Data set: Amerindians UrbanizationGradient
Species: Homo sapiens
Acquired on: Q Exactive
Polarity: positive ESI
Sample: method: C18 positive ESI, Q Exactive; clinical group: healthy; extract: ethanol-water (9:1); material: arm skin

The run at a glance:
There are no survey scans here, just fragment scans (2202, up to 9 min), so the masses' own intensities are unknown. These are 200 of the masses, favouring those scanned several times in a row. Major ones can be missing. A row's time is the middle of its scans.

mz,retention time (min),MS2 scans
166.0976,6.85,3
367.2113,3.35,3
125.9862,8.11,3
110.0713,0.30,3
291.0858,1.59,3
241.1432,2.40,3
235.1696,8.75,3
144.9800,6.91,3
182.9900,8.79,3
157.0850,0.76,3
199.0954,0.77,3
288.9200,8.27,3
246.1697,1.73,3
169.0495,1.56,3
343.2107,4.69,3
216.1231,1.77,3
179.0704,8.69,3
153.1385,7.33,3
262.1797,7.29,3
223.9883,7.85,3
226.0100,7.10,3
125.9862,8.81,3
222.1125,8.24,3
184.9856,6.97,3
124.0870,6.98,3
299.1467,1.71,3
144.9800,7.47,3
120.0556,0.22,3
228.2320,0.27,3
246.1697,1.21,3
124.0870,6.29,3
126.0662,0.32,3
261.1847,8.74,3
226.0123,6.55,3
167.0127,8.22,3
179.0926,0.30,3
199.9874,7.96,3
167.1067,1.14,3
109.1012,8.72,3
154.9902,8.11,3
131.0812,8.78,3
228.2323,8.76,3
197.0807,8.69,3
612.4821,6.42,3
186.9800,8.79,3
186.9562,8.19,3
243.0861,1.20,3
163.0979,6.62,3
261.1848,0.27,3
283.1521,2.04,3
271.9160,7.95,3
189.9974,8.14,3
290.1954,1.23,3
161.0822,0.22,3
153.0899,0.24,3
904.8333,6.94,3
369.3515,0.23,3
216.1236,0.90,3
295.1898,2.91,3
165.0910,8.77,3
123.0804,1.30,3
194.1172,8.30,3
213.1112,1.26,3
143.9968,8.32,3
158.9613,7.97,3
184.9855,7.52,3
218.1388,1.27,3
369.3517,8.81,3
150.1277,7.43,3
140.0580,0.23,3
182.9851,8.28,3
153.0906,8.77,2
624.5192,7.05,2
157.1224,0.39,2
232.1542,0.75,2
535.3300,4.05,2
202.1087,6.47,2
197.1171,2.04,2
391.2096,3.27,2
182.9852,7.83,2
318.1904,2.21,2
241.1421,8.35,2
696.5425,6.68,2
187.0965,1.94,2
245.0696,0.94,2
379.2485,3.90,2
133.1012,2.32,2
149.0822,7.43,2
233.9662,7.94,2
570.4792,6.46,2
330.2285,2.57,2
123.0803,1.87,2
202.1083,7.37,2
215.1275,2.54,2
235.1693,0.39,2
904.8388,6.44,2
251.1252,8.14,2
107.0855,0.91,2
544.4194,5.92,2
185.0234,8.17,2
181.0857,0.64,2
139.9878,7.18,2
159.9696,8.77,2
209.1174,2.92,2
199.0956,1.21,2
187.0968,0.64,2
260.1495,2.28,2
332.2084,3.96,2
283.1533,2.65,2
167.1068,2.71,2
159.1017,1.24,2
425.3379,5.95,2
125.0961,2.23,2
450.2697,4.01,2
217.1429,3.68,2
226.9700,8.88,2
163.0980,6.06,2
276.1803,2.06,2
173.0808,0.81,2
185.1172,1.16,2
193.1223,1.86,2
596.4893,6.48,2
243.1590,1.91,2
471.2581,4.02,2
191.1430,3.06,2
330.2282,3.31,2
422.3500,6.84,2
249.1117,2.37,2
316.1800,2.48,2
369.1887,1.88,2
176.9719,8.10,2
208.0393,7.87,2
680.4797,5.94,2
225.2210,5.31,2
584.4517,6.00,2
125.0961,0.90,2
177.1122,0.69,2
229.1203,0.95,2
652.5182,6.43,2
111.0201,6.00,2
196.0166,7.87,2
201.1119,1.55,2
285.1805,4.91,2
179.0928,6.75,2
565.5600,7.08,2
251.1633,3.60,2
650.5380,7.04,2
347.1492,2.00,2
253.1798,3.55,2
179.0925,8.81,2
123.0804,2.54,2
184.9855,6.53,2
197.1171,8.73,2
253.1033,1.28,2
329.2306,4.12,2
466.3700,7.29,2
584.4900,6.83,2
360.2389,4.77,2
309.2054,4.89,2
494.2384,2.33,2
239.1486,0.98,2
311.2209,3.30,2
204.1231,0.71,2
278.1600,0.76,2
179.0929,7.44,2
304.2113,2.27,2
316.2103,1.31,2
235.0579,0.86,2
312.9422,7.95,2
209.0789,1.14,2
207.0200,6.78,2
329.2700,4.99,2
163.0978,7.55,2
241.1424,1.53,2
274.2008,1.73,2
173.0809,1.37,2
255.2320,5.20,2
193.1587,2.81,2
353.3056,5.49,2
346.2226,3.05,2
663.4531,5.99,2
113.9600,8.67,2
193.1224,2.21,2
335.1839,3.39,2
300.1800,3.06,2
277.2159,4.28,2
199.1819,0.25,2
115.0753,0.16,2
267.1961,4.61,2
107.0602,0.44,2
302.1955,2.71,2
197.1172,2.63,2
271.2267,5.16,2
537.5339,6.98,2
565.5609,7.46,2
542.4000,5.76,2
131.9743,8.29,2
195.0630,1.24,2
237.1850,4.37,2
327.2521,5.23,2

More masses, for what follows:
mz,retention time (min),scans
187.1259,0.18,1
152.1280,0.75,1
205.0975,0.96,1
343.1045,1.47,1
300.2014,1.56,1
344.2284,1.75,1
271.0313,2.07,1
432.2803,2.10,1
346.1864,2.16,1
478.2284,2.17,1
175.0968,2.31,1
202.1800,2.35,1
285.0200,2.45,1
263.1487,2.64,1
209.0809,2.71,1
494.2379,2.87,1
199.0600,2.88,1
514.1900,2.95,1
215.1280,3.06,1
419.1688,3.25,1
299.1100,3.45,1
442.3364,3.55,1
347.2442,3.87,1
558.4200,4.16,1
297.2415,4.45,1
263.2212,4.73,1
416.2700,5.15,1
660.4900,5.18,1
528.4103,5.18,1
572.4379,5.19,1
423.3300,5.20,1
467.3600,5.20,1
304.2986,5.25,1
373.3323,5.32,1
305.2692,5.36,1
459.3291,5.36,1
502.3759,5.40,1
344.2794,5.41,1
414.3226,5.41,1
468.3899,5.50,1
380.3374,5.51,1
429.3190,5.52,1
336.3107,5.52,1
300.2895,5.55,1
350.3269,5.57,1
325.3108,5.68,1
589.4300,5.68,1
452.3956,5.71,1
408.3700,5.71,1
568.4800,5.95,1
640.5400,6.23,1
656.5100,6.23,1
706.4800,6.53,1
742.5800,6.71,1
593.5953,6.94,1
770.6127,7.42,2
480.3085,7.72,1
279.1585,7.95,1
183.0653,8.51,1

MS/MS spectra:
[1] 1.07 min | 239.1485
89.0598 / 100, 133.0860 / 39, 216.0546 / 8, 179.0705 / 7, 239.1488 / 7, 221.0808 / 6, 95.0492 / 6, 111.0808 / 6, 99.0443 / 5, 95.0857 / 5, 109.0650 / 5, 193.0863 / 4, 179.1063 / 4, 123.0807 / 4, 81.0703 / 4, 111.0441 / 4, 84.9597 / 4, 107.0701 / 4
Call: [M+H]+ of C10H22O6, probably pentaethylene glycol, OCCOCCOCCOCCOCCO. Estimated probability 0.84.
Candidates for C10H22O6 [M+H]+, with the chance of each:
pentaethylene glycol, OCCOCCOCCOCCOCCO 0.84
something else 0.16
Fragment ions:
89.0598: C4H9O2+
95.0492: C6H7O+
95.0857: C7H11+
99.0443: C5H7O2+
109.0650: C7H9O+
111.0808: C7H11O+
239.1488: C10H23O6+ precursor

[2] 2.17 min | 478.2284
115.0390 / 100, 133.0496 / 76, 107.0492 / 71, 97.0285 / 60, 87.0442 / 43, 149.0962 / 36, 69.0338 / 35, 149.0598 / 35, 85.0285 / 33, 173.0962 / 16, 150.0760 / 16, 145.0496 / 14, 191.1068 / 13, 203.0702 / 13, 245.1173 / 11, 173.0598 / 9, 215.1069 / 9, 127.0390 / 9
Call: Level 2: C21H32O11 | [M+NH4]+ | OC1(CO)COC(OCC2OC(OC(C)CCc3ccc(O)cc3)C(O)C(O)C2O)C1O A positional isomer or stereoisomer could give the same spectrum.
Fragment ions:
69.0338: C4H5O+
85.0285: C4H5O2+
87.0442: C4H7O2+
97.0285: C5H5O2+
107.0492: C7H7O+
115.0390: C5H7O3+
127.0390: C6H7O3+
133.0496: C5H9O4+
145.0496: C6H9O4+
149.0598: C9H9O2+
150.0760: C5H12NO4+
173.0598: C11H9O2+
173.0962: C12H13O+
191.1068: C12H15O2+
203.0702: C12H11O3+
215.1069: C14H15O2+
245.1173: C15H17O3+

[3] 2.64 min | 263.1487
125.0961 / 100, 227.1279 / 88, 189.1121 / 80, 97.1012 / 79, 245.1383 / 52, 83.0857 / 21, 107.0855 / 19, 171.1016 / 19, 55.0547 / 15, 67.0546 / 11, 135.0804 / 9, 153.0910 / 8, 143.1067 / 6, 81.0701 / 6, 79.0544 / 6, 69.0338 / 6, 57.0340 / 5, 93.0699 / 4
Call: C12H22O6, [M+H]+: MG 9:1;O2 or an isomer (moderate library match).
Fragment ions:
55.0547: C4H7+
57.0340: C3H5O+
67.0546: C5H7+
69.0338: C4H5O+
79.0544: C6H7+
81.0701: C6H9+
83.0857: C6H11+
93.0699: C7H9+
97.1012: C7H13+
107.0855: C8H11+
143.1067: C8H15O2+
153.0910: C9H13O2+
171.1016: C9H15O3+
189.1121: C9H17O4+
227.1279: C12H19O4+
245.1383: C12H21O5+

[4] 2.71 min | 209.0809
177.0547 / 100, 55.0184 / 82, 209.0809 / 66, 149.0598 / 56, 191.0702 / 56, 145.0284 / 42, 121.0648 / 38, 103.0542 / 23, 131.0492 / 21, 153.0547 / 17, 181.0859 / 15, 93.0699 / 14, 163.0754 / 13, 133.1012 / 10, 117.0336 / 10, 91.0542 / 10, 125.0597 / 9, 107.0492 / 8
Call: Formula C11H12O4, ion [M+H]+. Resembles Sinapaldehyde (COc1cc(C=CC=O)cc(OC)c1O) but not peak for peak; possibly an isomer.
Fragment ions:
55.0184: C3H3O+
91.0542: C7H7+
93.0699: C7H9+
103.0542: C8H7+
107.0492: C7H7O+
117.0336: C8H5O+
121.0648: C8H9O+
131.0492: C9H7O+
145.0284: C9H5O2+
149.0598: C9H9O2+
153.0547: C8H9O3+
177.0547: C10H9O3+
191.0702: C11H11O3+
209.0809: C11H13O4+ precursor

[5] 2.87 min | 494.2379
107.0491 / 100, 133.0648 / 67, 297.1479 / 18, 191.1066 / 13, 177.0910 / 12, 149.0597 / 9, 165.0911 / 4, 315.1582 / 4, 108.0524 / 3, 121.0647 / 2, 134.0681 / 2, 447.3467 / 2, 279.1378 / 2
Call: [M+NH4]+, C25H32O9, O=C(CCc1ccc(O)cc1)CC(CCc1ccc(O)cc1)OC1OC(CO)C(O)C(O)C1O, 1,7-bis(4-hydroxyphenyl)-5-[(2R,3R,4S,5S,6R)-3,4,5-trihydroxy-6-(hydroxymethyl)oxan-2-yl]oxyheptan-3-one [level 2] Regioisomers cannot be ruled out by MS2.
Fragment ions:
107.0491: C7H7O+
121.0647: C8H9O+
133.0648: C9H9O+
149.0597: C9H9O2+
165.0911: C10H13O2+
177.0910: C11H13O2+
191.1066: C12H15O2+
297.1479: C19H21O3+
315.1582: C19H23O4+

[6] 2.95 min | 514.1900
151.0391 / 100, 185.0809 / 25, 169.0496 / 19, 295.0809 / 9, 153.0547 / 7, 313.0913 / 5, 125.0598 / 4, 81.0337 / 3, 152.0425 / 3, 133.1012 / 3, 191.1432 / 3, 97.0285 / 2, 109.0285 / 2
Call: [M+NH4]+ of C23H28O12; a weak lead is COc1cc(C(=O)OCC2OC(Oc3cc(OC)c(OC)c(OC)c3)C(O)C(O)C2O)ccc1O or something close to it. Estimated probability 0.53.
Candidates for C23H28O12 [M+NH4]+, with the chance of each:
COc1cc(C(=O)OCC2OC(Oc3cc(OC)c(OC)c(OC)c3)C(O)C(O)C2O)ccc1O 0.30
something else 0.70
Fragment ions:
125.0598: C7H9O2+
151.0391: C8H7O3+
153.0547: C8H9O3+
169.0496: C8H9O4+
185.0809: C9H13O4+
295.0809: C14H15O7+
313.0913: C14H17O8+

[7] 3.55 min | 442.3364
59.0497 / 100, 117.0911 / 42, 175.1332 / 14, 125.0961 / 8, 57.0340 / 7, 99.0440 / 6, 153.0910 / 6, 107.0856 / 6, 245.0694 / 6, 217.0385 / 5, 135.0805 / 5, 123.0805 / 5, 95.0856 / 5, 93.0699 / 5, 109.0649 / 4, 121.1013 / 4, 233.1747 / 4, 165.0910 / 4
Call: [M+NH4]+ of C21H44O8; best candidate, uncertain: PPG (7), CC(O)COC(C)COC(C)COC(C)COC(C)COC(C)COC(C)CO. Estimated probability 0.70.
Candidates for C21H44O8 [M+NH4]+, with the chance of each:
PPG (7), CC(O)COC(C)COC(C)COC(C)COC(C)COC(C)COC(C)CO 0.70
CC(O)COCC(C)OCC(C)OCC(C)OCC(C)OCC(C)OCC(C)O 0.05
something else 0.25
Fragment ions:
57.0340: C3H5O+
59.0497: C3H7O+
93.0699: C7H9+
95.0856: C7H11+
99.0440: C5H7O2+
107.0856: C8H11+
109.0649: C7H9O+
117.0911: C6H13O2+
153.0910: C9H13O2+
165.0910: C10H13O2+
175.1332: C9H19O3+
233.1747: C12H25O4+

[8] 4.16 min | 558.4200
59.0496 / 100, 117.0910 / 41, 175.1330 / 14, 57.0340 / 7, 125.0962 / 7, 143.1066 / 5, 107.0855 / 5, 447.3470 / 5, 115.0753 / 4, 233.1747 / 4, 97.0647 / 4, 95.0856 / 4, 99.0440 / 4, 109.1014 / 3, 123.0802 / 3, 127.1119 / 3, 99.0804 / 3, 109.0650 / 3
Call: C27H56O10, seen as [M+NH4]+; assigned to PPG (9), CC(O)COC(C)COC(C)COC(C)COC(C)COC(C)COC(C)COC(C)COC(C)CO. Estimated probability 0.91. Likely class: Organooxygen compounds.
Candidates for C27H56O10 [M+NH4]+, with the chance of each:
PPG (9), CC(O)COC(C)COC(C)COC(C)COC(C)COC(C)COC(C)COC(C)COC(C)CO 0.91
something else 0.09
Fragment ions:
57.0340: C3H5O+
59.0496: C3H7O+
97.0647: C6H9O+
107.0855: C8H11+
115.0753: C6H11O2+
117.0910: C6H13O2+
143.1066: C8H15O2+
175.1330: C9H19O3+
233.1747: C12H25O4+

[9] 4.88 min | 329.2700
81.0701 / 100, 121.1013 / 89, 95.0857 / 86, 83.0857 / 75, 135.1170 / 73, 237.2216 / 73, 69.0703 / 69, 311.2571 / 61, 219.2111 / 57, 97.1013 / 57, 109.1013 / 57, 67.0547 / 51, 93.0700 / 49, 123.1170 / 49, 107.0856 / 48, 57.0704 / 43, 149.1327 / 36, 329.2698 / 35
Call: [M+H]+ of MG 16:1, C19H36O4. Estimated probability 0.97.
Fragment ions:
57.0704: C4H9+
67.0547: C5H7+
69.0703: C5H9+
81.0701: C6H9+
83.0857: C6H11+
93.0700: C7H9+
95.0857: C7H11+
97.1013: C7H13+
107.0856: C8H11+
109.1013: C8H13+
123.1170: C9H15+
135.1170: C10H15+
149.1327: C11H17+
219.2111: C16H27+
237.2216: C16H29O+
311.2571: C19H35O3+
329.2698: C19H37O4+ precursor

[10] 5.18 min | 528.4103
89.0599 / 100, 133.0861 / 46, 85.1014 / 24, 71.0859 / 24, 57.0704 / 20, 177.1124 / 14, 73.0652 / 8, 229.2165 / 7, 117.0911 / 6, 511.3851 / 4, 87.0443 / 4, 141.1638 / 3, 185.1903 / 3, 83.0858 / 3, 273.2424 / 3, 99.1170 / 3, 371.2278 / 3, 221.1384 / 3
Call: Likely CCCCCCCCCCOCCOCCOCCOCCOCCOCCOCCOCCO or a close isomer (C26H54O9, [M+NH4]+). Estimated probability 0.71.
Fragment ions:
57.0704: C4H9+
71.0859: C5H11+
73.0652: C4H9O+
85.1014: C6H13+
89.0599: C4H9O2+
117.0911: C6H13O2+
177.1124: C8H17O4+
229.2165: C14H29O2+
511.3851: C26H55O9+

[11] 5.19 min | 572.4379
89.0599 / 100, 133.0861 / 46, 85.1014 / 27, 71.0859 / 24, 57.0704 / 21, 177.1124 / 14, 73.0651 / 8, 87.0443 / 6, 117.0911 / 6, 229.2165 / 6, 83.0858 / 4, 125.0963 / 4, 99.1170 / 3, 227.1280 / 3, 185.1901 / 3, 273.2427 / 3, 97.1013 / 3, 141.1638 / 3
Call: [M+NH4]+ of C28H58O10; a weak lead is CCCCCCCCCCOCCOCCOCCOCCOCCOCCOCCOCCOCCO or something close to it. Estimated probability 0.54. Likely class: Organooxygen compounds.
Fragment ions:
57.0704: C4H9+
71.0859: C5H11+
73.0651: C4H9O+
85.1014: C6H13+
87.0443: C4H7O2+
89.0599: C4H9O2+
117.0911: C6H13O2+
177.1124: C8H17O4+
229.2165: C14H29O2+

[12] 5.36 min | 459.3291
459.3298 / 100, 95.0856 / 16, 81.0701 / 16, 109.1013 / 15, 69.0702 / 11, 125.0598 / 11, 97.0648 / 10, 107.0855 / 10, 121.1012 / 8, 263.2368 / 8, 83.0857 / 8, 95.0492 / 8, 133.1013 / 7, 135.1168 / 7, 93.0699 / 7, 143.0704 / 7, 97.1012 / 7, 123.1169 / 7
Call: [M+Na]+ of C23H48O7; a weak lead is CCCCCCCCCCCOCCOCCOCCOCCOCCOCCO or something close to it. Estimated probability 0.53. Likely class: Organooxygen compounds. This ion alone may not settle the call.
Fragment ions:
69.0702: C5H9+
81.0701: C6H9+
83.0857: C6H11+
93.0699: C7H9+
95.0492: C6H7O+
95.0856: C7H11+
97.0648: C6H9O+
97.1012: C7H13+
107.0855: C8H11+
109.1013: C8H13+
123.1169: C9H15+
125.0598: C7H9O2+
135.1168: C10H15+
143.0704: C7H11O3+
459.3298: C23H48NaO7+ precursor

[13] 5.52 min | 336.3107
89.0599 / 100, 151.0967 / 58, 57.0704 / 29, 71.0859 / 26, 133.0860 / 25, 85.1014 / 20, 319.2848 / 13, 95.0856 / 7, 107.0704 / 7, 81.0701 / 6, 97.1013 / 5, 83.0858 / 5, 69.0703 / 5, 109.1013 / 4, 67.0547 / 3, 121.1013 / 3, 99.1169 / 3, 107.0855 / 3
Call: Likely Triethylene Glycol Monododecyl Ether, CCCCCCCCCCCCOCCOCCOCCO or a close isomer (C18H38O4, [M+NH4]+). Estimated probability 0.79.
Fragment ions:
57.0704: C4H9+
69.0703: C5H9+
71.0859: C5H11+
81.0701: C6H9+
83.0858: C6H11+
85.1014: C6H13+
95.0856: C7H11+
97.1013: C7H13+
107.0704: C4H11O3+
109.1013: C8H13+
151.0967: C6H15O4+
319.2848: C18H39O4+

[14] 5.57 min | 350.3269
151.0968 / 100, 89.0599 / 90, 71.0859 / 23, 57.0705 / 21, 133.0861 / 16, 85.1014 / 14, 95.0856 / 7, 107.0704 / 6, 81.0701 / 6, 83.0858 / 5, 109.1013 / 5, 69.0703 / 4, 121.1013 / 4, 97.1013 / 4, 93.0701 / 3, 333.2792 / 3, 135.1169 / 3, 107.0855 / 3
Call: [M+NH4]+ of C19H40O4; a weak lead is 2-[2-(2-tridecoxyethoxy)ethoxy]ethanol, CCCCCCCCCCCCCOCCOCCOCCO or something close to it. Estimated probability 0.56.
Fragment ions:
57.0705: C4H9+
69.0703: C5H9+
71.0859: C5H11+
81.0701: C6H9+
83.0858: C6H11+
85.1014: C6H13+
95.0856: C7H11+
107.0704: C4H11O3+
109.1013: C8H13+
151.0968: C6H15O4+

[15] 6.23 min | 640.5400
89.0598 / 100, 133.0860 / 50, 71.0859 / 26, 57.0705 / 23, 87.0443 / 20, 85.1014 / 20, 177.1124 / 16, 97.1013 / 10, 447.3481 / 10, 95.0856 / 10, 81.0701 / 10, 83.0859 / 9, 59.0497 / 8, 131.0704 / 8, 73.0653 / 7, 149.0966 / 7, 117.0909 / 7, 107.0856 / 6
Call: [M+NH4]+ of C34H70O9; a weak lead is CCCCCCCCCCCCCCCCCCOCCOCCOCCOCCOCCOCCOCCOCCO or something close to it. Estimated probability 0.58.
Fragment ions:
57.0705: C4H9+
59.0497: C3H7O+
71.0859: C5H11+
73.0653: C4H9O+
81.0701: C6H9+
83.0859: C6H11+
85.1014: C6H13+
87.0443: C4H7O2+
95.0856: C7H11+
97.1013: C7H13+
107.0856: C8H11+
117.0909: C6H13O2+
131.0704: C6H11O3+

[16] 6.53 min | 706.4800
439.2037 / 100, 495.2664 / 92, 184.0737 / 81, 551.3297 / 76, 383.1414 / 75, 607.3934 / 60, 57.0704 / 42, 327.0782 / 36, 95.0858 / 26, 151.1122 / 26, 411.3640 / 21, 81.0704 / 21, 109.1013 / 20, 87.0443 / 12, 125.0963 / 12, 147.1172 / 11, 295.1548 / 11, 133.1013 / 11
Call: ether phosphatidylcholine; PC O-32:7; C40H68NO7P; [M+H]+. Sum composition; the individual chains are not resolved.
Fragment ions:
57.0704: C4H9+
81.0704: C6H9+
87.0443: C4H7O2+
95.0858: C7H11+
109.1013: C8H13+
147.1172: C11H15+
151.1122: C10H15O+
184.0737: C5H15NO4P+
327.0782: C18H16O4P+
383.1414: C22H24O4P+
411.3640: C29H47O+
607.3934: C38H56O4P+

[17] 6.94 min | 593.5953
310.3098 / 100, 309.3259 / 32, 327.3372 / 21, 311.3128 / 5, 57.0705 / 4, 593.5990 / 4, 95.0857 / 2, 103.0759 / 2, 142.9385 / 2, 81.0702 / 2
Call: Likely CCCCCCCCCCCCCCCCCC(=O)NCCNC(=O)CCCCCCCCCCCCCCCCC or a close isomer (C38H76N2O2, [M+H]+). Estimated probability 0.74.
Fragment ions:
57.0705: C4H9+
309.3259: C20H41N2+
310.3098: C20H40NO+
327.3372: C20H43N2O+
593.5990: C38H77N2O2+ precursor

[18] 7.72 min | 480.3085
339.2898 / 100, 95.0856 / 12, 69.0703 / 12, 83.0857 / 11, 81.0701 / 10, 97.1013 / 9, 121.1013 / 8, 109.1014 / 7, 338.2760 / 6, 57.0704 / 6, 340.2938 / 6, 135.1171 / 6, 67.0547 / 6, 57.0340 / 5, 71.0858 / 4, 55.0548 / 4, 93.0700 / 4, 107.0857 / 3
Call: lysophosphatidylethanolamine; LPE 18:1; C23H46NO7P; [M+H]+.
Fragment ions:
55.0548: C4H7+
57.0340: C3H5O+
57.0704: C4H9+
67.0547: C5H7+
69.0703: C5H9+
71.0858: C5H11+
81.0701: C6H9+
83.0857: C6H11+
95.0856: C7H11+
97.1013: C7H13+
109.1014: C8H13+
135.1171: C10H15+
339.2898: C21H39O3+

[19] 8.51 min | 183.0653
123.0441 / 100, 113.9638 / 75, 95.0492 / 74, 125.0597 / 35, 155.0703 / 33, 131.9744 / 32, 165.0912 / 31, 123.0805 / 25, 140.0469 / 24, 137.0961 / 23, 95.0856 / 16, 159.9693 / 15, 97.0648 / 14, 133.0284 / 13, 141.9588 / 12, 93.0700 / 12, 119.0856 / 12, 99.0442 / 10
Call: [M+H]+ of C9H10O4; a weak lead is Syringaldehyde, COc1cc(C=O)cc(OC)c1O or something close to it. Estimated probability 0.55.
Candidates for C9H10O4 [M+H]+, with the chance of each:
Syringaldehyde, COc1cc(C=O)cc(OC)c1O 0.10
something else 0.90
Fragment ions:
93.0700: C7H9+
95.0492: C6H7O+
95.0856: C7H11+
97.0648: C6H9O+
99.0442: C5H7O2+
123.0441: C7H7O2+
125.0597: C7H9O2+
133.0284: C8H5O2+
140.0469: C7H8O3+•
155.0703: C8H11O3+

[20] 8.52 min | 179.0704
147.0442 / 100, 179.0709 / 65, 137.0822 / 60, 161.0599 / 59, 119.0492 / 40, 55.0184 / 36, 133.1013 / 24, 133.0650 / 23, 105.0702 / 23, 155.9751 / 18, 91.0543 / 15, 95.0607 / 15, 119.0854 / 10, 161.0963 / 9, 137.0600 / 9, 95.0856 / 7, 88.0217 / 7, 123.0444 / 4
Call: Likely Coniferyl aldehyde, COc1cc(C=CC=O)ccc1O or a close isomer (C10H10O3, [M+H]+). Estimated probability 0.80.
Candidates for C10H10O3 [M+H]+, with the chance of each:
Coniferyl aldehyde, COc1cc(C=CC=O)ccc1O 0.45
3-(3-hydroxy-4-methoxyphenyl)prop-2-enal, COc1ccc(C=CC=O)cc1O 0.07
something else 0.48
Fragment ions:
55.0184: C3H3O+
91.0543: C7H7+
95.0856: C7H11+
105.0702: C8H9+
119.0492: C8H7O+
133.0650: C9H9O+
137.0600: C8H9O2+
147.0442: C9H7O2+
161.0599: C10H9O2+
179.0709: C10H11O3+ precursor

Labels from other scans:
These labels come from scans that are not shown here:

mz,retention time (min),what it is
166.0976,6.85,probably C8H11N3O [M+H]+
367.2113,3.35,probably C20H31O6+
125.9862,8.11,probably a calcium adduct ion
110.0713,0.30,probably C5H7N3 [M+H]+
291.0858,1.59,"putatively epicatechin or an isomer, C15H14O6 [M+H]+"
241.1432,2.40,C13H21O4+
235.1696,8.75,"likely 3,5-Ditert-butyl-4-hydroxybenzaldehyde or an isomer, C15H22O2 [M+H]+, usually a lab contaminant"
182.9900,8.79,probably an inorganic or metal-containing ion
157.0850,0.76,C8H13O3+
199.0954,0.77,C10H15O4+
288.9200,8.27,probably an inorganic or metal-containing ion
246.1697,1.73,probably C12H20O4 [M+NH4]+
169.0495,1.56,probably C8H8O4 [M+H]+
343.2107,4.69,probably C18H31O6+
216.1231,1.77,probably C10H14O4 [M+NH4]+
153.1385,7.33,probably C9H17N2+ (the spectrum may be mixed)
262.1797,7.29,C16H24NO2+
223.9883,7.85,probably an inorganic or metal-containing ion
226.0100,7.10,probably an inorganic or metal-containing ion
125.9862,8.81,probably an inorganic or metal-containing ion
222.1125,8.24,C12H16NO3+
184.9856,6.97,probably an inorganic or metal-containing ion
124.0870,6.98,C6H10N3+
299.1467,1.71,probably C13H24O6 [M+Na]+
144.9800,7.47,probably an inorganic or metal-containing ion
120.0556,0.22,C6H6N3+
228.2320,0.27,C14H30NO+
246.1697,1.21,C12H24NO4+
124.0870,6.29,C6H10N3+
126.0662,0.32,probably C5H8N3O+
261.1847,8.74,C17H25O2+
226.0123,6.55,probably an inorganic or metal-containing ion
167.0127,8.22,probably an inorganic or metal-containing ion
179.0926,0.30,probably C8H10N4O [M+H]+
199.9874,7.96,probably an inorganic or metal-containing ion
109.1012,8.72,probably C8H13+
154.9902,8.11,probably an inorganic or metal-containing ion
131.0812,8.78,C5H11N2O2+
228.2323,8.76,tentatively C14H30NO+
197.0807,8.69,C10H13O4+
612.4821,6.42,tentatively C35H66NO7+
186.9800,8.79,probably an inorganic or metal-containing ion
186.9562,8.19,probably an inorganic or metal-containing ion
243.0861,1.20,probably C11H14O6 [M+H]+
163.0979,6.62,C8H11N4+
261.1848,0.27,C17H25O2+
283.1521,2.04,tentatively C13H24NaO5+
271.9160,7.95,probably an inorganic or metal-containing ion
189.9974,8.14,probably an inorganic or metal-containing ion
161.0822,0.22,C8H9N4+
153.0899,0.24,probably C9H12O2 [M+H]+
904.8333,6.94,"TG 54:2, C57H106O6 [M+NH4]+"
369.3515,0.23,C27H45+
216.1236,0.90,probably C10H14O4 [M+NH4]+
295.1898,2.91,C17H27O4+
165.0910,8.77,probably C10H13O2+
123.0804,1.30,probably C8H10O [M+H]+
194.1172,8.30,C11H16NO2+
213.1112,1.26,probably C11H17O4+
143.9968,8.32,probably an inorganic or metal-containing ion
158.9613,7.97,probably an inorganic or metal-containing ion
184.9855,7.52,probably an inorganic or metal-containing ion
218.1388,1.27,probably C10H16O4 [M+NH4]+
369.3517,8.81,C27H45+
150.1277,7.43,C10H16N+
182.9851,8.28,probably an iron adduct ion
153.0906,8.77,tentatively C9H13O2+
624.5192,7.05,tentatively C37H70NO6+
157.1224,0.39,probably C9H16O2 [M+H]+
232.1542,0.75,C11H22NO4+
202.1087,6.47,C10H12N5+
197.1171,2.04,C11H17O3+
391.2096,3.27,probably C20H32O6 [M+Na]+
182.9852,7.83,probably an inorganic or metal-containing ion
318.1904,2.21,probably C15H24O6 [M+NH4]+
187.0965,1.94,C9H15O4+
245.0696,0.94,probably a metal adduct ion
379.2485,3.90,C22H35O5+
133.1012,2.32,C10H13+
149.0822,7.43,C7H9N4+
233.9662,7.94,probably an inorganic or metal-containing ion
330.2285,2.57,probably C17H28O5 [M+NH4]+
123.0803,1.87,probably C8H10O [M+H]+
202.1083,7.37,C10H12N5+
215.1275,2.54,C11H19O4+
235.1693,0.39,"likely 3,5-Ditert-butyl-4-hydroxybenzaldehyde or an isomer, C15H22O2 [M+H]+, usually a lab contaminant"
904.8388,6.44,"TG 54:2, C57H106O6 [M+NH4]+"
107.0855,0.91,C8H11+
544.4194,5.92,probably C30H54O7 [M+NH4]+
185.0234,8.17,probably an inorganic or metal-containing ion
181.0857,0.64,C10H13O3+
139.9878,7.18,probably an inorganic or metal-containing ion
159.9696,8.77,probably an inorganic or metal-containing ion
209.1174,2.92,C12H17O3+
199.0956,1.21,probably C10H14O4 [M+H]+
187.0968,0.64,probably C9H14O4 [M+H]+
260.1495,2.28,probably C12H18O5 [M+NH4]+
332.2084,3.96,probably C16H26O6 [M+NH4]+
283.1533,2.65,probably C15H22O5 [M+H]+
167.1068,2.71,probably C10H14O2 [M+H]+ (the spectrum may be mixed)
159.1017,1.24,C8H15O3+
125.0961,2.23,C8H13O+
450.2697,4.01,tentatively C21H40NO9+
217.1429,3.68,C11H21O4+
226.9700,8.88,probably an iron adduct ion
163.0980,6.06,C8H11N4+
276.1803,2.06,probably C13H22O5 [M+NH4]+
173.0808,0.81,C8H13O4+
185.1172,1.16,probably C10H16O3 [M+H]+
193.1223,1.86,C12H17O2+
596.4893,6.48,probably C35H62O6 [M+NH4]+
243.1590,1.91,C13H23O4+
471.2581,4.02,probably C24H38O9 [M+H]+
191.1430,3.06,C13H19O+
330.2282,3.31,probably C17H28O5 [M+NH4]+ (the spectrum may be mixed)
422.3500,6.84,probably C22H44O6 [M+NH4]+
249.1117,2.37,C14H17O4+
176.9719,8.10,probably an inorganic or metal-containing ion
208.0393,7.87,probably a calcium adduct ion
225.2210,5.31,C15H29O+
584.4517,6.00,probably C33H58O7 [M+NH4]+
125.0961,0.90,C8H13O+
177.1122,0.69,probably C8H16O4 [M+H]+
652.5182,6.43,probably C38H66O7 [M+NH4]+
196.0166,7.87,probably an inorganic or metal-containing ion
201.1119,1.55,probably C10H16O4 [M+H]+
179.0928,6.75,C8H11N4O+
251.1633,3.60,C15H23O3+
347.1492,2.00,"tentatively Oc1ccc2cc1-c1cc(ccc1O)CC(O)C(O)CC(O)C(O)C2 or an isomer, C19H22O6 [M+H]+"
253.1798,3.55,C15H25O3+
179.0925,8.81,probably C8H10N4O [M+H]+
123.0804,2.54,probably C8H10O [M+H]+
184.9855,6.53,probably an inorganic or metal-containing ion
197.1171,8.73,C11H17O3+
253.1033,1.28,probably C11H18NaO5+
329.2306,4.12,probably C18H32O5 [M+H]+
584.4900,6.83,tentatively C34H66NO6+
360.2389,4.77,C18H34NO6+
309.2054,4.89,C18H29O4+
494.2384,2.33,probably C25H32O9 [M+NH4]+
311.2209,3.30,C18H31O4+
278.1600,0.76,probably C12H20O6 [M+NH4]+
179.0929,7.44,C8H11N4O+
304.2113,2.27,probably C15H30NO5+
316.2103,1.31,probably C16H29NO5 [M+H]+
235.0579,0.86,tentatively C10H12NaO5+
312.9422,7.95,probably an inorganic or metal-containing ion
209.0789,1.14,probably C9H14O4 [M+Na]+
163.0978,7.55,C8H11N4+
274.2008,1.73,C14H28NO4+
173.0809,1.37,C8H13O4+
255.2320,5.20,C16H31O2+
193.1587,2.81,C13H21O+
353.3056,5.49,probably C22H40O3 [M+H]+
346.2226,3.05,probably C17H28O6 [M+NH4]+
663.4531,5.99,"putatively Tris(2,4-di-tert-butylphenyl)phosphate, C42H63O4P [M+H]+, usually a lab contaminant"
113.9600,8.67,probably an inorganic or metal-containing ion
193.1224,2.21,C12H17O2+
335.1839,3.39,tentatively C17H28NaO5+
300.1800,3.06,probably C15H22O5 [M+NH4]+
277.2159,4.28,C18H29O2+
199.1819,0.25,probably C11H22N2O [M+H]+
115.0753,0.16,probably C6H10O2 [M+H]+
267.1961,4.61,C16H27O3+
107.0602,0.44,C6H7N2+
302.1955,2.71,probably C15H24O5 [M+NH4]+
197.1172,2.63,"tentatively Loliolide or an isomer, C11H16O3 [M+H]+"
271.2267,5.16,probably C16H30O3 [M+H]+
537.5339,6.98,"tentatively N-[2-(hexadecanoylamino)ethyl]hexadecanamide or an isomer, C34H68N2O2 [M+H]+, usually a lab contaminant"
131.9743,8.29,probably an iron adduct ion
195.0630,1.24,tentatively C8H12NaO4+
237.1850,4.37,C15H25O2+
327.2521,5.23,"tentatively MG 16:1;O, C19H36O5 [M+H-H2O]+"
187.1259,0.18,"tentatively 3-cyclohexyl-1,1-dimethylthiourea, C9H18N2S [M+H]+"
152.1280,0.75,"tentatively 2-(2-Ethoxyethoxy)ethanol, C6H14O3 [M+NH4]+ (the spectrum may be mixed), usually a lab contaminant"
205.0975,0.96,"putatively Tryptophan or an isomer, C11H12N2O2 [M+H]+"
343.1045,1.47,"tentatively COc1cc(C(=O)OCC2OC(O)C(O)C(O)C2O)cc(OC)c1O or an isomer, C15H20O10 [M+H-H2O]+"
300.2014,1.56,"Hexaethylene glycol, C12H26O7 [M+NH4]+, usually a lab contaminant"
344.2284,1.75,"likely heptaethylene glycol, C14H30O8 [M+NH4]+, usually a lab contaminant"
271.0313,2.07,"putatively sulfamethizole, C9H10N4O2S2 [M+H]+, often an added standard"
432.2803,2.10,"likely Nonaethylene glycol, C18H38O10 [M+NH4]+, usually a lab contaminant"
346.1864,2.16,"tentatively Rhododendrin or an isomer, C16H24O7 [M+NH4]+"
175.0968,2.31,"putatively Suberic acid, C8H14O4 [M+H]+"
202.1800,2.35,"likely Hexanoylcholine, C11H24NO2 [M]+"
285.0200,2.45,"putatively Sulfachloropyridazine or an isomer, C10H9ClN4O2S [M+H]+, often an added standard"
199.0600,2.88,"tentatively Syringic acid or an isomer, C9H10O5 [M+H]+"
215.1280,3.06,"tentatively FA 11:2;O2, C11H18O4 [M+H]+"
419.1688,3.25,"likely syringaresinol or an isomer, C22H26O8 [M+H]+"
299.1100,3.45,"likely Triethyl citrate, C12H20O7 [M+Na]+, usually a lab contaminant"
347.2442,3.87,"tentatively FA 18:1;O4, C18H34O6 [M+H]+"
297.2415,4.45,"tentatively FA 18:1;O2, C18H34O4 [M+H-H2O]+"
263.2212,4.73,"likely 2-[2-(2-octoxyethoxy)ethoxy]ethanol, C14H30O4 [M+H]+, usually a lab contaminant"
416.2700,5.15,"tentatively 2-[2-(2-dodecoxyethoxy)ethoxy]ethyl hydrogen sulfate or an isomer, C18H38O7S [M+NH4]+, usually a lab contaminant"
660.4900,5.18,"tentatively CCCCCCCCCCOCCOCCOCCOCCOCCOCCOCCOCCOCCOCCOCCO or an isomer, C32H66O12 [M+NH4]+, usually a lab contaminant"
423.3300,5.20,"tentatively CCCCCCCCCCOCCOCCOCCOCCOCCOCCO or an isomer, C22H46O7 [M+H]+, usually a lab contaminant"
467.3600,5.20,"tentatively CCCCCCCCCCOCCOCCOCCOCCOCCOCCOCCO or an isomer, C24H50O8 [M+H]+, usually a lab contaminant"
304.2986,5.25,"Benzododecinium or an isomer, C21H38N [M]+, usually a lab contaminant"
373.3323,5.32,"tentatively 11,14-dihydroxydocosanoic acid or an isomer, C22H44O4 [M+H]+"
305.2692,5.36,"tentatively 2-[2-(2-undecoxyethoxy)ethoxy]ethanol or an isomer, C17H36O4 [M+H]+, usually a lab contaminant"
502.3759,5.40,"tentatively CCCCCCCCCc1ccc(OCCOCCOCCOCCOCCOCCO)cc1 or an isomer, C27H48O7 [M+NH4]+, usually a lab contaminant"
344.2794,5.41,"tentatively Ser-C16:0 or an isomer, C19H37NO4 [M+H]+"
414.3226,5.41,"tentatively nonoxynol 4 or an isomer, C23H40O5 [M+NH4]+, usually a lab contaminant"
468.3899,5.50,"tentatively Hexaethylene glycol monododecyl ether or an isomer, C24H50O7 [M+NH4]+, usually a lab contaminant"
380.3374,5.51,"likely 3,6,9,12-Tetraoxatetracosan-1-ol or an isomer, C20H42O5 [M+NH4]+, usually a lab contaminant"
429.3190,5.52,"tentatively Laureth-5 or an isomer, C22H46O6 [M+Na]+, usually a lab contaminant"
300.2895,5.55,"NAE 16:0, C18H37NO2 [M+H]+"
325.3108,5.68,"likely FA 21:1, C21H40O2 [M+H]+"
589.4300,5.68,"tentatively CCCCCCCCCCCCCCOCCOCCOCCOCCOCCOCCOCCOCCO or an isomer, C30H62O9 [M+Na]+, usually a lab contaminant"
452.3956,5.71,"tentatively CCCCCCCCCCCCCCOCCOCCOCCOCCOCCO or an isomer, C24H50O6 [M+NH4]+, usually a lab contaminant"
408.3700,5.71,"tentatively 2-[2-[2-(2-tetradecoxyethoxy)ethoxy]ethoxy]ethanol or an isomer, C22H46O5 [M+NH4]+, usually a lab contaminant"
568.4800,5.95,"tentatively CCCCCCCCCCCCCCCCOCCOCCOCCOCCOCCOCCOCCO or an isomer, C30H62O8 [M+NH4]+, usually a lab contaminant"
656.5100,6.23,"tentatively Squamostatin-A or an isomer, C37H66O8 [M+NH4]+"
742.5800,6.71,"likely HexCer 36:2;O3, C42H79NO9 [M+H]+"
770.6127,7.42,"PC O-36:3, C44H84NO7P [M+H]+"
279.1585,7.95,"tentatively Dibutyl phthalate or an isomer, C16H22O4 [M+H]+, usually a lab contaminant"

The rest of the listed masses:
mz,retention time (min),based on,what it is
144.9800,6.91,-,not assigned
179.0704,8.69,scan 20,"likely Coniferyl aldehyde or an isomer, C10H10O3 [M+H]+"
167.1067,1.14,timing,probably [M+H-H2O]+ of the molecule that gives 185.1172 (C10H16O3)
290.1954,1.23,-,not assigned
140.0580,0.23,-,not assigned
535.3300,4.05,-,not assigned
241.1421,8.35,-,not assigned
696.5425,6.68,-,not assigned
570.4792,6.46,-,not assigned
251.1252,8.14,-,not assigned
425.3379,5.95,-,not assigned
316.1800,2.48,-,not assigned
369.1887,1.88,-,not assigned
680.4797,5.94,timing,"probably [M+NH4]+ of the molecule that gives 663.4531 (putatively Tris(2,4-di-tert-butylphenyl)phosphate), usually a lab contaminant"
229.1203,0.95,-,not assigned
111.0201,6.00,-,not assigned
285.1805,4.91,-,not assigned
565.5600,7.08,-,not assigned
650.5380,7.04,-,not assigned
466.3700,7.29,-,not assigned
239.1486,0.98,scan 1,"likely pentaethylene glycol, C10H22O6 [M+H]+, usually a lab contaminant"
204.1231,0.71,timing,probably [M+NH4]+ of the molecule that gives 187.0968 (C9H14O4)
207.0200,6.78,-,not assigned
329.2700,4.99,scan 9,"MG 16:1, C19H36O4 [M+H]+"
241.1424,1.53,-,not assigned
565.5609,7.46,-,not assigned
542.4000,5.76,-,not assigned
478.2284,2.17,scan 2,"putatively CC(CCc1ccc(O)cc1)OC1OC(COC2OCC(O)(CO)C2O)C(O)C(O)C1O or an isomer, C21H32O11 [M+NH4]+"
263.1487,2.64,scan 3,"tentatively MG 9:1;O2 or an isomer, C12H22O6 [M+H]+"
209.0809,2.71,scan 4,"tentatively Sinapaldehyde or an isomer, C11H12O4 [M+H]+"
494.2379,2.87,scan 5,"putatively 1,7-bis(4-hydroxyphenyl)-5-[(2R,3R,4S,5S,6R)-3,4,5-trihydroxy-6-(hydroxymethyl)oxan-2-yl]oxyheptan-3-one or an isomer, C25H32O9 [M+NH4]+"
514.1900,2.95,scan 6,"tentatively COc1cc(C(=O)OCC2OC(Oc3cc(OC)c(OC)c(OC)c3)C(O)C(O)C2O)ccc1O or an isomer, C23H28O12 [M+NH4]+"
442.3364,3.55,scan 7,"tentatively PPG (7), C21H44O8 [M+NH4]+, usually a lab contaminant"
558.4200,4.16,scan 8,"PPG (9), C27H56O10 [M+NH4]+, usually a lab contaminant"
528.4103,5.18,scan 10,"likely CCCCCCCCCCOCCOCCOCCOCCOCCOCCOCCOCCO or an isomer, C26H54O9 [M+NH4]+, usually a lab contaminant"
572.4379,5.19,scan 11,"tentatively CCCCCCCCCCOCCOCCOCCOCCOCCOCCOCCOCCOCCO or an isomer, C28H58O10 [M+NH4]+, usually a lab contaminant"
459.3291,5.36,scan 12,"tentatively CCCCCCCCCCCOCCOCCOCCOCCOCCOCCO or an isomer, C23H48O7 [M+Na]+, usually a lab contaminant"
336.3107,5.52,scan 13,"likely Triethylene Glycol Monododecyl Ether or an isomer, C18H38O4 [M+NH4]+, usually a lab contaminant"
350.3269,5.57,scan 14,"tentatively 2-[2-(2-tridecoxyethoxy)ethoxy]ethanol or an isomer, C19H40O4 [M+NH4]+, usually a lab contaminant"
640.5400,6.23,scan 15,"tentatively CCCCCCCCCCCCCCCCCCOCCOCCOCCOCCOCCOCCOCCOCCO or an isomer, C34H70O9 [M+NH4]+, usually a lab contaminant"
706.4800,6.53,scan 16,"PC O-32:7, C40H68NO7P [M+H]+"
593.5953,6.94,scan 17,"likely CCCCCCCCCCCCCCCCCC(=O)NCCNC(=O)CCCCCCCCCCCCCCCCC or an isomer, C38H76N2O2 [M+H]+, usually a lab contaminant"
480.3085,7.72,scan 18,"LPE 18:1, C23H46NO7P [M+H]+"
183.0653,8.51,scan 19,"tentatively Syringaldehyde or an isomer, C9H10O4 [M+H]+"

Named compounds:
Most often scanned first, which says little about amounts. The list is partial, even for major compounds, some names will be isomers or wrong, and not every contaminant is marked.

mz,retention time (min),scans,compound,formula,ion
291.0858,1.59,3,putatively epicatechin or an isomer,C15H14O6,[M+H]+
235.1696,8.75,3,"likely 3,5-Ditert-butyl-4-hydroxybenzaldehyde or an isomer, usually a lab contaminant",C15H22O2,[M+H]+
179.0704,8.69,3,likely Coniferyl aldehyde or an isomer,C10H10O3,[M+H]+
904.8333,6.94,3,TG 54:2,C57H106O6,[M+NH4]+
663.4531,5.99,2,"putatively Tris(2,4-di-tert-butylphenyl)phosphate, usually a lab contaminant",C42H63O4P,[M+H]+
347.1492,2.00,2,tentatively Oc1ccc2cc1-c1cc(ccc1O)CC(O)C(O)CC(O)C(O)C2 or an isomer,C19H22O6,[M+H]+
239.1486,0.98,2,"likely pentaethylene glycol, usually a lab contaminant",C10H22O6,[M+H]+
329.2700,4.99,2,MG 16:1,C19H36O4,[M+H]+
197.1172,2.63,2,tentatively Loliolide or an isomer,C11H16O3,[M+H]+
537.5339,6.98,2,"tentatively N-[2-(hexadecanoylamino)ethyl]hexadecanamide or an isomer, usually a lab contaminant",C34H68N2O2,[M+H]+
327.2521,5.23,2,tentatively MG 16:1;O,C19H36O5,[M+H-H2O]+
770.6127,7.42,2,PC O-36:3,C44H84NO7P,[M+H]+
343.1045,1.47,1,tentatively COc1cc(C(=O)OCC2OC(O)C(O)C(O)C2O)cc(OC)c1O or an isomer,C15H20O10,[M+H-H2O]+
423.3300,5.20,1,"tentatively CCCCCCCCCCOCCOCCOCCOCCOCCOCCO or an isomer, usually a lab contaminant",C22H46O7,[M+H]+
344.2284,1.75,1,"likely heptaethylene glycol, usually a lab contaminant",C14H30O8,[M+NH4]+
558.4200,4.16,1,"PPG (9), usually a lab contaminant",C27H56O10,[M+NH4]+
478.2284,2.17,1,putatively CC(CCc1ccc(O)cc1)OC1OC(COC2OCC(O)(CO)C2O)C(O)C(O)C1O or an isomer,C21H32O11,[M+NH4]+
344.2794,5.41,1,tentatively Ser-C16:0 or an isomer,C19H37NO4,[M+H]+
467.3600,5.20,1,"tentatively CCCCCCCCCCOCCOCCOCCOCCOCCOCCOCCO or an isomer, usually a lab contaminant",C24H50O8,[M+H]+
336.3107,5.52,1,"likely Triethylene Glycol Monododecyl Ether or an isomer, usually a lab contaminant",C18H38O4,[M+NH4]+
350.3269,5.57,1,"tentatively 2-[2-(2-tridecoxyethoxy)ethoxy]ethanol or an isomer, usually a lab contaminant",C19H40O4,[M+NH4]+
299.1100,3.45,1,"likely Triethyl citrate, usually a lab contaminant",C12H20O7,[M+Na]+
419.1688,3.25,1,likely syringaresinol or an isomer,C22H26O8,[M+H]+
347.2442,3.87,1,tentatively FA 18:1;O4,C18H34O6,[M+H]+
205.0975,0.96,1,putatively Tryptophan or an isomer,C11H12N2O2,[M+H]+
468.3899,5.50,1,"tentatively Hexaethylene glycol monododecyl ether or an isomer, usually a lab contaminant",C24H50O7,[M+NH4]+
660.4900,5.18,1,"tentatively CCCCCCCCCCOCCOCCOCCOCCOCCOCCOCCOCCOCCOCCOCCO or an isomer, usually a lab contaminant",C32H66O12,[M+NH4]+
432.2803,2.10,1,"likely Nonaethylene glycol, usually a lab contaminant",C18H38O10,[M+NH4]+
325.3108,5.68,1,likely FA 21:1,C21H40O2,[M+H]+
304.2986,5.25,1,"Benzododecinium or an isomer, usually a lab contaminant",C21H38N,[M]+
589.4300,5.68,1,"tentatively CCCCCCCCCCCCCCOCCOCCOCCOCCOCCOCCOCCOCCO or an isomer, usually a lab contaminant",C30H62O9,[M+Na]+
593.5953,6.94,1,"likely CCCCCCCCCCCCCCCCCC(=O)NCCNC(=O)CCCCCCCCCCCCCCCCC or an isomer, usually a lab contaminant",C38H76N2O2,[M+H]+
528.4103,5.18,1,"likely CCCCCCCCCCOCCOCCOCCOCCOCCOCCOCCOCCO or an isomer, usually a lab contaminant",C26H54O9,[M+NH4]+
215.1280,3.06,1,tentatively FA 11:2;O2,C11H18O4,[M+H]+
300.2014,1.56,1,"Hexaethylene glycol, usually a lab contaminant",C12H26O7,[M+NH4]+
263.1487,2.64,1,tentatively MG 9:1;O2 or an isomer,C12H22O6,[M+H]+
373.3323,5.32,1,"tentatively 11,14-dihydroxydocosanoic acid or an isomer",C22H44O4,[M+H]+
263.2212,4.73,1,"likely 2-[2-(2-octoxyethoxy)ethoxy]ethanol, usually a lab contaminant",C14H30O4,[M+H]+
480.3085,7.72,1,LPE 18:1,C23H46NO7P,[M+H]+
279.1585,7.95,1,"tentatively Dibutyl phthalate or an isomer, usually a lab contaminant",C16H22O4,[M+H]+
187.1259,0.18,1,"tentatively 3-cyclohexyl-1,1-dimethylthiourea",C9H18N2S,[M+H]+
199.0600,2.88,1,tentatively Syringic acid or an isomer,C9H10O5,[M+H]+
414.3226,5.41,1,"tentatively nonoxynol 4 or an isomer, usually a lab contaminant",C23H40O5,[M+NH4]+
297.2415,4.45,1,tentatively FA 18:1;O2,C18H34O4,[M+H-H2O]+
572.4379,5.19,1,"tentatively CCCCCCCCCCOCCOCCOCCOCCOCCOCCOCCOCCOCCO or an isomer, usually a lab contaminant",C28H58O10,[M+NH4]+
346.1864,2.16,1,tentatively Rhododendrin or an isomer,C16H24O7,[M+NH4]+
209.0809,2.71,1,tentatively Sinapaldehyde or an isomer,C11H12O4,[M+H]+
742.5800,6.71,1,likely HexCer 36:2;O3,C42H79NO9,[M+H]+
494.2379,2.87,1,"putatively 1,7-bis(4-hydroxyphenyl)-5-[(2R,3R,4S,5S,6R)-3,4,5-trihydroxy-6-(hydroxymethyl)oxan-2-yl]oxyheptan-3-one or an isomer",C25H32O9,[M+NH4]+
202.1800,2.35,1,likely Hexanoylcholine,C11H24NO2,[M]+
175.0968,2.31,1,putatively Suberic acid,C8H14O4,[M+H]+
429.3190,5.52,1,"tentatively Laureth-5 or an isomer, usually a lab contaminant",C22H46O6,[M+Na]+
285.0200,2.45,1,"putatively Sulfachloropyridazine or an isomer, often an added standard",C10H9ClN4O2S,[M+H]+
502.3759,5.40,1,"tentatively CCCCCCCCCc1ccc(OCCOCCOCCOCCOCCOCCO)cc1 or an isomer, usually a lab contaminant",C27H48O7,[M+NH4]+
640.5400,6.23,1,"tentatively CCCCCCCCCCCCCCCCCCOCCOCCOCCOCCOCCOCCOCCOCCO or an isomer, usually a lab contaminant",C34H70O9,[M+NH4]+
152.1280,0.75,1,"tentatively 2-(2-Ethoxyethoxy)ethanol (the spectrum may be mixed), usually a lab contaminant",C6H14O3,[M+NH4]+
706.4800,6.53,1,PC O-32:7,C40H68NO7P,[M+H]+
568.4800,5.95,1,"tentatively CCCCCCCCCCCCCCCCOCCOCCOCCOCCOCCOCCOCCO or an isomer, usually a lab contaminant",C30H62O8,[M+NH4]+
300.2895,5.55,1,NAE 16:0,C18H37NO2,[M+H]+
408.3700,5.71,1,"tentatively 2-[2-[2-(2-tetradecoxyethoxy)ethoxy]ethoxy]ethanol or an isomer, usually a lab contaminant",C22H46O5,[M+NH4]+
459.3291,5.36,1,"tentatively CCCCCCCCCCCOCCOCCOCCOCCOCCOCCO or an isomer, usually a lab contaminant",C23H48O7,[M+Na]+
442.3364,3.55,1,"tentatively PPG (7), usually a lab contaminant",C21H44O8,[M+NH4]+
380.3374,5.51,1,"likely 3,6,9,12-Tetraoxatetracosan-1-ol or an isomer, usually a lab contaminant",C20H42O5,[M+NH4]+
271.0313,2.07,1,"putatively sulfamethizole, often an added standard",C9H10N4O2S2,[M+H]+
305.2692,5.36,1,"tentatively 2-[2-(2-undecoxyethoxy)ethoxy]ethanol or an isomer, usually a lab contaminant",C17H36O4,[M+H]+
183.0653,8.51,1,tentatively Syringaldehyde or an isomer,C9H10O4,[M+H]+
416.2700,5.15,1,"tentatively 2-[2-(2-dodecoxyethoxy)ethoxy]ethyl hydrogen sulfate or an isomer, usually a lab contaminant",C18H38O7S,[M+NH4]+
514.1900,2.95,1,tentatively COc1cc(C(=O)OCC2OC(Oc3cc(OC)c(OC)c(OC)c3)C(O)C(O)C2O)ccc1O or an isomer,C23H28O12,[M+NH4]+
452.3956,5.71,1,"tentatively CCCCCCCCCCCCCCOCCOCCOCCOCCOCCO or an isomer, usually a lab contaminant",C24H50O6,[M+NH4]+
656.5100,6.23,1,tentatively Squamostatin-A or an isomer,C37H66O8,[M+NH4]+